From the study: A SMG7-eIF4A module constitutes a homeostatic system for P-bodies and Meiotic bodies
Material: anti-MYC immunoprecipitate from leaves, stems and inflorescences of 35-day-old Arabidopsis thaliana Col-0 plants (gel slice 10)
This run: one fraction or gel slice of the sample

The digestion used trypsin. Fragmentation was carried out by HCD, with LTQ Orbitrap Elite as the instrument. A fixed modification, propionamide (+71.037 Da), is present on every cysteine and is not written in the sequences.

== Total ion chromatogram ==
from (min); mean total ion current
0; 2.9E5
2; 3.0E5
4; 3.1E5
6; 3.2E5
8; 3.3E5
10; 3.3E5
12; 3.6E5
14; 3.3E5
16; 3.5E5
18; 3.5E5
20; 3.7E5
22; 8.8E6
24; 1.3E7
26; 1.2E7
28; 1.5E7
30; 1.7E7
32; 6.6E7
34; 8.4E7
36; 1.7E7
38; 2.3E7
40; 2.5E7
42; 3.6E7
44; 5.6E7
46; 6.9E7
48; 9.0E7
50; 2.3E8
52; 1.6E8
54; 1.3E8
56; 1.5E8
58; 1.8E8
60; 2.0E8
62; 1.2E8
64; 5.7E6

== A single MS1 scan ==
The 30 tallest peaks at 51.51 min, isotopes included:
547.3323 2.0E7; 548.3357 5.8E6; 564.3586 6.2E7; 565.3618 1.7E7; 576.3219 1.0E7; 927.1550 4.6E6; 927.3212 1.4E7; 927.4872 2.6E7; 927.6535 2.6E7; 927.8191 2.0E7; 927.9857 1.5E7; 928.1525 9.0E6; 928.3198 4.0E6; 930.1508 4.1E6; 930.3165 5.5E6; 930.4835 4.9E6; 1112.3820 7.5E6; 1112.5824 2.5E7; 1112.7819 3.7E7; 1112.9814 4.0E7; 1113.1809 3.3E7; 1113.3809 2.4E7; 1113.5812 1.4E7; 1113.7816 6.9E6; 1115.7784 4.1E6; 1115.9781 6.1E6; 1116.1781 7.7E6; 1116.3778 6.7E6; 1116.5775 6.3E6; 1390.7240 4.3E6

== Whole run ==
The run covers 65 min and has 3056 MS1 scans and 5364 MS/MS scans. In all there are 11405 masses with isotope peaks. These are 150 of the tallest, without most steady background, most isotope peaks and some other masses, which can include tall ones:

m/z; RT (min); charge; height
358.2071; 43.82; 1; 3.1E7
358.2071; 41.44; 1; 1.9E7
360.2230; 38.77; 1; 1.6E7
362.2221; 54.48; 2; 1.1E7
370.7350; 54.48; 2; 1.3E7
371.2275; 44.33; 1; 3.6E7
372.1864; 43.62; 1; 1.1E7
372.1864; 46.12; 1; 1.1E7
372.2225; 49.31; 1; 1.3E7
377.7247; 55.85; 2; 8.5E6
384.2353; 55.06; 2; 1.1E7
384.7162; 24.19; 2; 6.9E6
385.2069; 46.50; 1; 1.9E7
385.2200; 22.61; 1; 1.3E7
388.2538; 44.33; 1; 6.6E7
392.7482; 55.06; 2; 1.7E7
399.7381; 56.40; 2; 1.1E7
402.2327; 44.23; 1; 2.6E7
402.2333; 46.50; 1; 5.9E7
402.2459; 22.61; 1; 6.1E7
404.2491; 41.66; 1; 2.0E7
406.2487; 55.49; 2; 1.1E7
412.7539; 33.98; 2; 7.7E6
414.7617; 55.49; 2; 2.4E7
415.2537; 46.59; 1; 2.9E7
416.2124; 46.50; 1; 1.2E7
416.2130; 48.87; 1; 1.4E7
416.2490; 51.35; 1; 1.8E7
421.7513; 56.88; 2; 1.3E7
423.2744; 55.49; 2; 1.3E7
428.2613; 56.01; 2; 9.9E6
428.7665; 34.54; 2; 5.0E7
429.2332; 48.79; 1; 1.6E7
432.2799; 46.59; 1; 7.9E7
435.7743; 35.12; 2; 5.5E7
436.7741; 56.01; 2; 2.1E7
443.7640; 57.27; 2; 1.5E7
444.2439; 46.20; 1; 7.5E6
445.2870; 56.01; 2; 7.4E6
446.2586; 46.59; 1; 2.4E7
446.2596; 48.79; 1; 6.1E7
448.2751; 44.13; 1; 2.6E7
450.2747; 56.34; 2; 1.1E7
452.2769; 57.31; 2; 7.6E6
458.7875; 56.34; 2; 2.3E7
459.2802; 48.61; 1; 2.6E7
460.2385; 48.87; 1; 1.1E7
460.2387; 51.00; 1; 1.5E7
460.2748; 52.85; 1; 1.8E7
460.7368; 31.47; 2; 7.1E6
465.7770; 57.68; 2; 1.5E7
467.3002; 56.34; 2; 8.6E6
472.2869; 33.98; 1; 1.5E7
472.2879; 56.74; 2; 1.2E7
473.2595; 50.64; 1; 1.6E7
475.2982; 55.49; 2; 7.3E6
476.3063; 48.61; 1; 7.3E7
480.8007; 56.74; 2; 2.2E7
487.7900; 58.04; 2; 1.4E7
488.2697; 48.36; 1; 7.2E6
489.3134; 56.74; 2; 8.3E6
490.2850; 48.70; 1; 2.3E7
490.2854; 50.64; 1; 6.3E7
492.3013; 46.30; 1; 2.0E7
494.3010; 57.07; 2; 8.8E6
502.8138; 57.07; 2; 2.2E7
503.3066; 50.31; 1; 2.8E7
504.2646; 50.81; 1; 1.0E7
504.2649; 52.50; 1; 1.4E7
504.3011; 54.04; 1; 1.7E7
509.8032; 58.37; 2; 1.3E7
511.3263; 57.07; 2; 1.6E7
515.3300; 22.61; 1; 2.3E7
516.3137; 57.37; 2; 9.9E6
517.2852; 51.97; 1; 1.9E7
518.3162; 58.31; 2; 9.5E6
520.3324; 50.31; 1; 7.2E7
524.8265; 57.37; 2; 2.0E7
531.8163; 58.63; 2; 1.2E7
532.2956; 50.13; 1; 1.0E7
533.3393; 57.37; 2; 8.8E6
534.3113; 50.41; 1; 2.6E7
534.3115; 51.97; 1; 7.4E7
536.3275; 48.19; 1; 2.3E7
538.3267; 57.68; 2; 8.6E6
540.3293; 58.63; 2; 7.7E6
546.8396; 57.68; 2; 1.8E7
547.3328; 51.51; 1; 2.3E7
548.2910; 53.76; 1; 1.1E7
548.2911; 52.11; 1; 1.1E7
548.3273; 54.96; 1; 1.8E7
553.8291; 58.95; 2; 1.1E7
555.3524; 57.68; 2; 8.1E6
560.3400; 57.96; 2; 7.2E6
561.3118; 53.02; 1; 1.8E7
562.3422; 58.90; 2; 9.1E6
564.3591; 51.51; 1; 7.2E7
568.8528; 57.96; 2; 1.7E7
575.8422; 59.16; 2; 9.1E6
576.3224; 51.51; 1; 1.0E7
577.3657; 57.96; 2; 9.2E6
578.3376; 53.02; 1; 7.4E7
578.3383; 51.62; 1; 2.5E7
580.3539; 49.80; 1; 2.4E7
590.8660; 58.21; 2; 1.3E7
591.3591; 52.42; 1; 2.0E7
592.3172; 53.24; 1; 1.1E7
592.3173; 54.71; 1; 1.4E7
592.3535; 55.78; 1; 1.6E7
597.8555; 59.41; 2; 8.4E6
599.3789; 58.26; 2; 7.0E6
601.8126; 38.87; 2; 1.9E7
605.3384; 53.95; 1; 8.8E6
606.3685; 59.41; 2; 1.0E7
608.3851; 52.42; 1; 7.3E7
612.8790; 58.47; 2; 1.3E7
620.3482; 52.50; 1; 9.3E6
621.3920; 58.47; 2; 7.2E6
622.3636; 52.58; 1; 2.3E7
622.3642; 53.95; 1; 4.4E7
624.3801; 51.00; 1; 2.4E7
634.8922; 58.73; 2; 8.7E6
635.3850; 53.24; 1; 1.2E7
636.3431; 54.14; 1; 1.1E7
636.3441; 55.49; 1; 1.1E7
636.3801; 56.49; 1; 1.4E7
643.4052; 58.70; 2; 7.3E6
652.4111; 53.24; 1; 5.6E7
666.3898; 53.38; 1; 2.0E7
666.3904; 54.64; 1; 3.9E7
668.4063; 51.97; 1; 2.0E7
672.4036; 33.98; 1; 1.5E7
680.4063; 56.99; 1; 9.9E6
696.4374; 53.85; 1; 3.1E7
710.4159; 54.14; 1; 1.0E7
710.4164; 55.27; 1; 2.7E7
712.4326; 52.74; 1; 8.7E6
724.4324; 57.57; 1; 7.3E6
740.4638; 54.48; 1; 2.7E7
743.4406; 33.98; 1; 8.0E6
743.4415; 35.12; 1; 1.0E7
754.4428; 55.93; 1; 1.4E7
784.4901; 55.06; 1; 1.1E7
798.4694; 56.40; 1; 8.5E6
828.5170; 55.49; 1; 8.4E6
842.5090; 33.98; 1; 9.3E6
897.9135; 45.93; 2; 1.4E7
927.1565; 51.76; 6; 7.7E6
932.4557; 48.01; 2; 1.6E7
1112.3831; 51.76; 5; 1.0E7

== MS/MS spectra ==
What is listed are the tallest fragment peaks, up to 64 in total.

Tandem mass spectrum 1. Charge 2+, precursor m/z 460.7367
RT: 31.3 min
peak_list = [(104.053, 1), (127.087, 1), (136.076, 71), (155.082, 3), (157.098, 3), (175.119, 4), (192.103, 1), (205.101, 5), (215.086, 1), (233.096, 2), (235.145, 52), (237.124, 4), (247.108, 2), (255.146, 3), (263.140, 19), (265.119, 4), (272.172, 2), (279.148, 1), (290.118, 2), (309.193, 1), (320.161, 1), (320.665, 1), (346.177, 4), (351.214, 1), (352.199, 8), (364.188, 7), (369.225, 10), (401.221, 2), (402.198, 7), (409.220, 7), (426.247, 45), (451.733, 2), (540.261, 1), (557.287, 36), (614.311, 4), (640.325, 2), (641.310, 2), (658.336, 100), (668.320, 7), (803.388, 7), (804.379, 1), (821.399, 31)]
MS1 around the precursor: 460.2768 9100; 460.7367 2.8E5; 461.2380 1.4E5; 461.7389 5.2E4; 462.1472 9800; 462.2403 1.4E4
Peak assignments:
104.053  imm M
127.087  internal GP-CO
136.076  imm Y
155.082  internal GP
175.119  y1
205.101  internal TM-CO
215.086  internal TM-H2O
233.096  internal TM
235.145  a2
237.124  internal YT-CO
247.108  internal YT-H2O
255.146  y2-NH3
263.140  b2
265.119  internal YT
272.172  y2
279.148  y5²⁺
290.118  internal TMG
320.665  y6-H2O²⁺
346.177  b3-H2O
351.214  y3-H2O
352.199  y3-NH3
364.188  b3
369.225  y3
402.198  y7-H2O²⁺
409.220  y4-NH3
426.247  y4
451.733  parent-H2O²⁺
540.261  y5-NH3
557.287  y5
640.325  y6-H2O
641.310  y6-NH3
658.336  y6
803.388  y7-H2O
804.379  y7-NH3
821.399  y7
First choice: VYTMGPPR
Conf.: 99%

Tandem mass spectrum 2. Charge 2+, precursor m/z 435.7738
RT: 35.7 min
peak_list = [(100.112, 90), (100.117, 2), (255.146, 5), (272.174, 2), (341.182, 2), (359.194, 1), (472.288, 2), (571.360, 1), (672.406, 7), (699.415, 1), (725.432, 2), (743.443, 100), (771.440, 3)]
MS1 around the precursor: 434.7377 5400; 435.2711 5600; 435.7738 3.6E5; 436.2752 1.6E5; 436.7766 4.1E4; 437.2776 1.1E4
Peak assignments:
255.146  y2-NH3
272.174  y2
472.288  y4
672.406  y6
First choice: VVSLSIPR
Conf.: 90%
From: Receptor protein kinase-like protein ZAR1 (ZAR1, Q9ZU46)

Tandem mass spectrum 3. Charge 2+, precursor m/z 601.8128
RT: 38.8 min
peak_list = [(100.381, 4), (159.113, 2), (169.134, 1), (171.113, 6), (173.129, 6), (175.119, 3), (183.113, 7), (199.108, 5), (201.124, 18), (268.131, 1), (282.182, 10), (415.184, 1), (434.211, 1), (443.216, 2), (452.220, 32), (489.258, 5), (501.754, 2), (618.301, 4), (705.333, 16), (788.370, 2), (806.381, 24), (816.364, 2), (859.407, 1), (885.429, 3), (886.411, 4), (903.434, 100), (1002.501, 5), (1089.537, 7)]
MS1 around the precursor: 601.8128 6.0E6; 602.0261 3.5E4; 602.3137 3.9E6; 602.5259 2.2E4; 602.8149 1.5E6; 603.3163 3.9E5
Peak assignments:
171.113  internal PT-CO
173.129  a2
175.119  y1
183.113  b2-H2O
199.108  internal PT
201.124  b2
282.182  b3-H2O
415.184  internal PTSE
443.216  y7-H2O²⁺
452.220  y7²⁺
489.258  y3
501.754  y8²⁺
618.301  y4
705.333  y5
788.370  y6-H2O
806.381  y6
885.429  y7-H2O
886.411  y7-NH3
903.434  y7
1002.501  y8
1089.537  y9
First choice: LSVPTSEWQR
Conf.: 99%

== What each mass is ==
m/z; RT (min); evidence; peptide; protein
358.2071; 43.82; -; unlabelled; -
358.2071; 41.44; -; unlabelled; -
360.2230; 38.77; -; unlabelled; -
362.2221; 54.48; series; likely a PEG-type polymer or detergent, in a series with steps of C2H4O; -
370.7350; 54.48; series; likely a PEG-type polymer or detergent, in a series with steps of C2H4O; -
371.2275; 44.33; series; likely a PEG-type polymer or detergent, in a series with steps of C2H4O; -
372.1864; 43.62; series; likely a PEG-type polymer or detergent, in a series with steps of C2H4O; -
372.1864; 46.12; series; likely a PEG-type polymer or detergent, in a series with steps of C2H4O; -
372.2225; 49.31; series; likely a PEG-type polymer or detergent, in a series with steps of C2H4O; -
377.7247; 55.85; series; likely a PEG-type polymer or detergent, in a series with steps of C2H4O; -
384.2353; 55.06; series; likely a PEG-type polymer or detergent, in a series with steps of C2H4O; -
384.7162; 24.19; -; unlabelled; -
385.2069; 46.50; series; likely a PEG-type polymer or detergent, in a series with steps of C2H4O; -
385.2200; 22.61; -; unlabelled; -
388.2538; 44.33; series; likely a PEG-type polymer or detergent, in a series with steps of C2H4O; -
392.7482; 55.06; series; likely a PEG-type polymer or detergent, in a series with steps of C2H4O; -
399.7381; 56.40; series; likely a PEG-type polymer or detergent, in a series with steps of C2H4O; -
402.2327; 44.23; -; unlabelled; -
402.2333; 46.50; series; likely a PEG-type polymer or detergent, in a series with steps of C2H4O; -
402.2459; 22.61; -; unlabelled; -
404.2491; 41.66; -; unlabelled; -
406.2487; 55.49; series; likely a PEG-type polymer or detergent, in a series with steps of C2H4O; -
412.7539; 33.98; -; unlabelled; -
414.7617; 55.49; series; likely a PEG-type polymer or detergent, in a series with steps of C2H4O; -
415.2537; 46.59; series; likely a PEG-type polymer or detergent, in a series with steps of C2H4O; -
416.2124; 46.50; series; likely a PEG-type polymer or detergent, in a series with steps of C2H4O; -
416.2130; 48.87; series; likely a PEG-type polymer or detergent, in a series with steps of C2H4O; -
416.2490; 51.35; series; likely a PEG-type polymer or detergent, in a series with steps of C2H4O; -
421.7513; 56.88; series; likely a PEG-type polymer or detergent, in a series with steps of C2H4O; -
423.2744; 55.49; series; likely a PEG-type polymer or detergent, in a series with steps of C2H4O; -
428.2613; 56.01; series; likely a PEG-type polymer or detergent, in a series with steps of C2H4O; -
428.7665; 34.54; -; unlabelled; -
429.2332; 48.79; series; likely a PEG-type polymer or detergent, in a series with steps of C2H4O; -
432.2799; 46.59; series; likely a PEG-type polymer or detergent, in a series with steps of C2H4O; -
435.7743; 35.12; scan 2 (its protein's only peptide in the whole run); VVSLSIPR; ZAR1 (rests on one peptide)
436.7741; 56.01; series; likely a PEG-type polymer or detergent, in a series with steps of C2H4O; -
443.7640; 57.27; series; likely a PEG-type polymer or detergent, in a series with steps of C2H4O; -
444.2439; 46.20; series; likely a PEG-type polymer or detergent, in a series with steps of C2H4O; -
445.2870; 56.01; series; likely a PEG-type polymer or detergent, in a series with steps of C2H4O; -
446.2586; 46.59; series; likely a PEG-type polymer or detergent, in a series with steps of C2H4O; -
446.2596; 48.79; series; likely a PEG-type polymer or detergent, in a series with steps of C2H4O; -
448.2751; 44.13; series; likely a PEG-type polymer or detergent, in a series with steps of C2H4O; -
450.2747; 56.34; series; likely a PEG-type polymer or detergent, in a series with steps of C2H4O; -
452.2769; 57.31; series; likely a PEG-type polymer or detergent, in a series with steps of C2H4O; -
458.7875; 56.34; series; likely a PEG-type polymer or detergent, in a series with steps of C2H4O; -
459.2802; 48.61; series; likely a PEG-type polymer or detergent, in a series with steps of C2H4O; -
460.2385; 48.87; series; likely a PEG-type polymer or detergent, in a series with steps of C2H4O; -
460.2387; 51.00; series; likely a PEG-type polymer or detergent, in a series with steps of C2H4O; -
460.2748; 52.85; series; likely a PEG-type polymer or detergent, in a series with steps of C2H4O; -
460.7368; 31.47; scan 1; VYTMGPPR; -
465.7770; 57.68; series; likely a PEG-type polymer or detergent, in a series with steps of C2H4O; -
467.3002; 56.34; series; likely a PEG-type polymer or detergent, in a series with steps of C2H4O; -
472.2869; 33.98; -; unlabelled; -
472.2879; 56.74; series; likely a PEG-type polymer or detergent, in a series with steps of C2H4O; -
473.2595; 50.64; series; likely a PEG-type polymer or detergent, in a series with steps of C2H4O; -
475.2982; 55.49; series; likely a PEG-type polymer or detergent, in a series with steps of C2H4O; -
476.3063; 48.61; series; likely a PEG-type polymer or detergent, in a series with steps of C2H4O; -
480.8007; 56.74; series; likely a PEG-type polymer or detergent, in a series with steps of C2H4O; -
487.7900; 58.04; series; likely a PEG-type polymer or detergent, in a series with steps of C2H4O; -
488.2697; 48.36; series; likely a PEG-type polymer or detergent, in a series with steps of C2H4O; -
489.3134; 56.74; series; likely a PEG-type polymer or detergent, in a series with steps of C2H4O; -
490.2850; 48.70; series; likely a PEG-type polymer or detergent, in a series with steps of C2H4O; -
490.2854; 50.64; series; likely a PEG-type polymer or detergent, in a series with steps of C2H4O; -
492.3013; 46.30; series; likely a PEG-type polymer or detergent, in a series with steps of C2H4O; -
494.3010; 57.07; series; likely a PEG-type polymer or detergent, in a series with steps of C2H4O; -
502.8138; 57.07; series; likely a PEG-type polymer or detergent, in a series with steps of C2H4O; -
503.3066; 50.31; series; likely a PEG-type polymer or detergent, in a series with steps of C2H4O; -
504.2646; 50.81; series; likely a PEG-type polymer or detergent, in a series with steps of C2H4O; -
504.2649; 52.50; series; likely a PEG-type polymer or detergent, in a series with steps of C2H4O; -
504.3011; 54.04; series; likely a PEG-type polymer or detergent, in a series with steps of C2H4O; -
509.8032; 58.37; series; likely a PEG-type polymer or detergent, in a series with steps of C2H4O; -
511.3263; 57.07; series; likely a PEG-type polymer or detergent, in a series with steps of C2H4O; -
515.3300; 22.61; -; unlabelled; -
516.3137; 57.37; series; likely a PEG-type polymer or detergent, in a series with steps of C2H4O; -
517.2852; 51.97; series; likely a PEG-type polymer or detergent, in a series with steps of C2H4O; -
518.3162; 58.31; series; likely a PEG-type polymer or detergent, in a series with steps of C2H4O; -
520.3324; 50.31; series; likely a PEG-type polymer or detergent, in a series with steps of C2H4O; -
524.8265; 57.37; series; likely a PEG-type polymer or detergent, in a series with steps of C2H4O; -
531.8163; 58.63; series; likely a PEG-type polymer or detergent, in a series with steps of C2H4O; -
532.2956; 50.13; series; likely a PEG-type polymer or detergent, in a series with steps of C2H4O; -
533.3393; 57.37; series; likely a PEG-type polymer or detergent, in a series with steps of C2H4O; -
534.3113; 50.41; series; likely a PEG-type polymer or detergent, in a series with steps of C2H4O; -
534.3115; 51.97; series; likely a PEG-type polymer or detergent, in a series with steps of C2H4O; -
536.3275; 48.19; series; likely a PEG-type polymer or detergent, in a series with steps of C2H4O; -
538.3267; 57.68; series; likely a PEG-type polymer or detergent, in a series with steps of C2H4O; -
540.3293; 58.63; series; likely a PEG-type polymer or detergent, in a series with steps of C2H4O; -
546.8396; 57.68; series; likely a PEG-type polymer or detergent, in a series with steps of C2H4O; -
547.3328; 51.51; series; likely a PEG-type polymer or detergent, in a series with steps of C2H4O; -
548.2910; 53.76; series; likely a PEG-type polymer or detergent, in a series with steps of C2H4O; -
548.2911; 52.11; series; likely a PEG-type polymer or detergent, in a series with steps of C2H4O; -
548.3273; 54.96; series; likely a PEG-type polymer or detergent, in a series with steps of C2H4O; -
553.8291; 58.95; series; likely a PEG-type polymer or detergent, in a series with steps of C2H4O; -
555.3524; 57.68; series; likely a PEG-type polymer or detergent, in a series with steps of C2H4O; -
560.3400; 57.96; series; likely a PEG-type polymer or detergent, in a series with steps of C2H4O; -
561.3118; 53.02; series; likely a PEG-type polymer or detergent, in a series with steps of C2H4O; -
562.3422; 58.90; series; likely a PEG-type polymer or detergent, in a series with steps of C2H4O; -
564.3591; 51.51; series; likely a PEG-type polymer or detergent, in a series with steps of C2H4O; -
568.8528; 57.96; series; likely a PEG-type polymer or detergent, in a series with steps of C2H4O; -
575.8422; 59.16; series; likely a PEG-type polymer or detergent, in a series with steps of C2H4O; -
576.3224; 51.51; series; likely a PEG-type polymer or detergent, in a series with steps of C2H4O; -
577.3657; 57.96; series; likely a PEG-type polymer or detergent, in a series with steps of C2H4O; -
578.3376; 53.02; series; likely a PEG-type polymer or detergent, in a series with steps of C2H4O; -
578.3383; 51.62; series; likely a PEG-type polymer or detergent, in a series with steps of C2H4O; -
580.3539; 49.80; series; likely a PEG-type polymer or detergent, in a series with steps of C2H4O; -
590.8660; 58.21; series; likely a PEG-type polymer or detergent, in a series with steps of C2H4O; -
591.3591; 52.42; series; likely a PEG-type polymer or detergent, in a series with steps of C2H4O; -
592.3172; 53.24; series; likely a PEG-type polymer or detergent, in a series with steps of C2H4O; -
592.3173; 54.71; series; likely a PEG-type polymer or detergent, in a series with steps of C2H4O; -
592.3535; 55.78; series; likely a PEG-type polymer or detergent, in a series with steps of C2H4O; -
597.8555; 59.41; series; likely a PEG-type polymer or detergent, in a series with steps of C2H4O; -
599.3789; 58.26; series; likely a PEG-type polymer or detergent, in a series with steps of C2H4O; -
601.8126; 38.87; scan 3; LSVPTSEWQR; -
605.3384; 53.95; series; likely a PEG-type polymer or detergent, in a series with steps of C2H4O; -
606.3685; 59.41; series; likely a PEG-type polymer or detergent, in a series with steps of C2H4O; -
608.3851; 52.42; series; likely a PEG-type polymer or detergent, in a series with steps of C2H4O; -
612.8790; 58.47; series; likely a PEG-type polymer or detergent, in a series with steps of C2H4O; -
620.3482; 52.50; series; likely a PEG-type polymer or detergent, in a series with steps of C2H4O; -
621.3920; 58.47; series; likely a PEG-type polymer or detergent, in a series with steps of C2H4O; -
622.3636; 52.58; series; likely a PEG-type polymer or detergent, in a series with steps of C2H4O; -
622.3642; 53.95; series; likely a PEG-type polymer or detergent, in a series with steps of C2H4O; -
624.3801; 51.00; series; likely a PEG-type polymer or detergent, in a series with steps of C2H4O; -
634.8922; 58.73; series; likely a PEG-type polymer or detergent, in a series with steps of C2H4O; -
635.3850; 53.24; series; likely a PEG-type polymer or detergent, in a series with steps of C2H4O; -
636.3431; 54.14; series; likely a PEG-type polymer or detergent, in a series with steps of C2H4O; -
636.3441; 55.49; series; likely a PEG-type polymer or detergent, in a series with steps of C2H4O; -
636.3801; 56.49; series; likely a PEG-type polymer or detergent, in a series with steps of C2H4O; -
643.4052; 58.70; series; likely a PEG-type polymer or detergent, in a series with steps of C2H4O; -
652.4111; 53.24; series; likely a PEG-type polymer or detergent, in a series with steps of C2H4O; -
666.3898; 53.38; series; likely a PEG-type polymer or detergent, in a series with steps of C2H4O; -
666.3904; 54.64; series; likely a PEG-type polymer or detergent, in a series with steps of C2H4O; -
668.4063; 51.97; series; likely a PEG-type polymer or detergent, in a series with steps of C2H4O; -
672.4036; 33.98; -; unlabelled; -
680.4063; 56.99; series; likely a PEG-type polymer or detergent, in a series with steps of C2H4O; -
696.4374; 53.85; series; likely a PEG-type polymer or detergent, in a series with steps of C2H4O; -
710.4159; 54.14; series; likely a PEG-type polymer or detergent, in a series with steps of C2H4O; -
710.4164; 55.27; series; likely a PEG-type polymer or detergent, in a series with steps of C2H4O; -
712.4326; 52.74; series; likely a PEG-type polymer or detergent, in a series with steps of C2H4O; -
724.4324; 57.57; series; likely a PEG-type polymer or detergent, in a series with steps of C2H4O; -
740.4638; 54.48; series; likely a PEG-type polymer or detergent, in a series with steps of C2H4O; -
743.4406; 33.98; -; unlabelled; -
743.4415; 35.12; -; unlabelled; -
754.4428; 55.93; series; likely a PEG-type polymer or detergent, in a series with steps of C2H4O; -
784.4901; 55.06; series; likely a PEG-type polymer or detergent, in a series with steps of C2H4O; -
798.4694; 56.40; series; likely a PEG-type polymer or detergent, in a series with steps of C2H4O; -
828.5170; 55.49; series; likely a PEG-type polymer or detergent, in a series with steps of C2H4O; -
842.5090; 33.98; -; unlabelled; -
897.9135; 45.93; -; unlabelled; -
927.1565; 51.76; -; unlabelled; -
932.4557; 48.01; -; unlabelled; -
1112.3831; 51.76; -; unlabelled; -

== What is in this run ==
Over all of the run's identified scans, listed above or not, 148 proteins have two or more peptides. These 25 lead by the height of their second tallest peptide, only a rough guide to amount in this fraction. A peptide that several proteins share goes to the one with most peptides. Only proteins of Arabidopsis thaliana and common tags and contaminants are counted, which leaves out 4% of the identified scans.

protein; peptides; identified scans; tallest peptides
Keratin, type II cytoskeletal 1 (KRT1, P04264, Homo sapiens), a common contaminant; 48; 68; 7.0E6 6.2E6 5.8E6
Keratin, type I cytoskeletal 9 (KRT9, P35527, Homo sapiens), a common contaminant; 43; 64; 4.7E6 4.0E6 3.0E6
Keratin, type I cytoskeletal 10 (KRT10, P13645, Homo sapiens), a common contaminant; 37; 56; 3.1E6 2.9E6 2.7E6
Trypsin (P00761, Sus scrofa), a common contaminant; 12; 29; 1.7E8 1.9E6 8.9E5
Vegetative storage protein 1 (VSP1, O49195); 12; 16; 1.9E6 1.9E6 1.6E6
Keratin, type II cytoskeletal 2 epidermal (KRT2, P35908, Homo sapiens), a common contaminant; 36; 42; 2.6E6 1.5E6 1.5E6
Tubulin alpha-2 chain (TUBA2, B9DGT7); 19; 26; 2.0E6 1.2E6 1.1E6
Tubulin beta-7 chain (TUBB7, P29515); 22; 33; 1.5E6 1.0E6 8.5E5
Calreticulin-2 (CRT2, Q38858); 29; 30; 8.3E5 8.0E5 7.5E5
Keratin, type II cytoskeletal 5 (KRT5, P13647, Homo sapiens), a common contaminant; 24; 29; 7.6E5 6.7E5 6.2E5
Ribulose bisphosphate carboxylase/oxygenase activase, chloroplastic (RCA, P10896); 19; 26; 8.1E5 6.4E5 4.6E5
Vegetative storage protein 2 (VSP2, O82122); 4; 9; 1.4E6 6.4E5 4.6E5
Calreticulin-1 (CRT1, O04151); 20; 23; 1.1E6 6.1E5 5.2E5
Endoplasmin homolog (HSP90-7, Q9STX5); 37; 41; 6.0E5 5.6E5 5.5E5
Tubulin beta-5 chain (TUBB5, P29513); 4; 6; 6.1E5 5.4E5 2.4E5
Tubulin beta-3 chain (TUBB3, Q9ASR0); 7; 13; 7.3E5 5.1E5 3.5E5
Serine/threonine-protein kinase SRK2A (SRK2A, P43291); 15; 19; 5.0E5 4.9E5 3.4E5
DNA/RNA-binding protein Alba-like domain-containing protein (AN1_LOCUS6637, A0A654EPD5); 13; 14; 7.1E5 4.5E5 4.0E5
Tubulin beta-4 chain (TUBB4, P24636); 5; 7; 4.1E5 4.1E5 3.3E5
Magnesium-chelatase subunit ChlD, chloroplastic (CHLD, Q9SJE1); 30; 34; 5.1E5 4.0E5 3.1E5
Keratin, type I cytoskeletal 14 (KRT14, P02533, Homo sapiens), a common contaminant; 9; 12; 4.6E5 3.7E5 3.5E5
Magnesium-chelatase subunit ChlH, chloroplastic (CHLH, Q9FNB0); 50; 59; 3.6E5 3.6E5 3.0E5
Myrosinase 2 (TGG2, Q9C5C2); 21; 25; 4.0E5 3.6E5 2.9E5
Coatomer subunit alpha-2 (At2g21390, Q9SJT9); 51; 61; 6.4E5 3.5E5 3.5E5
Keratin, type II cytoskeletal 6A (KRT6A, P02538, Homo sapiens), a common contaminant; 14; 14; 4.7E5 3.2E5 2.8E5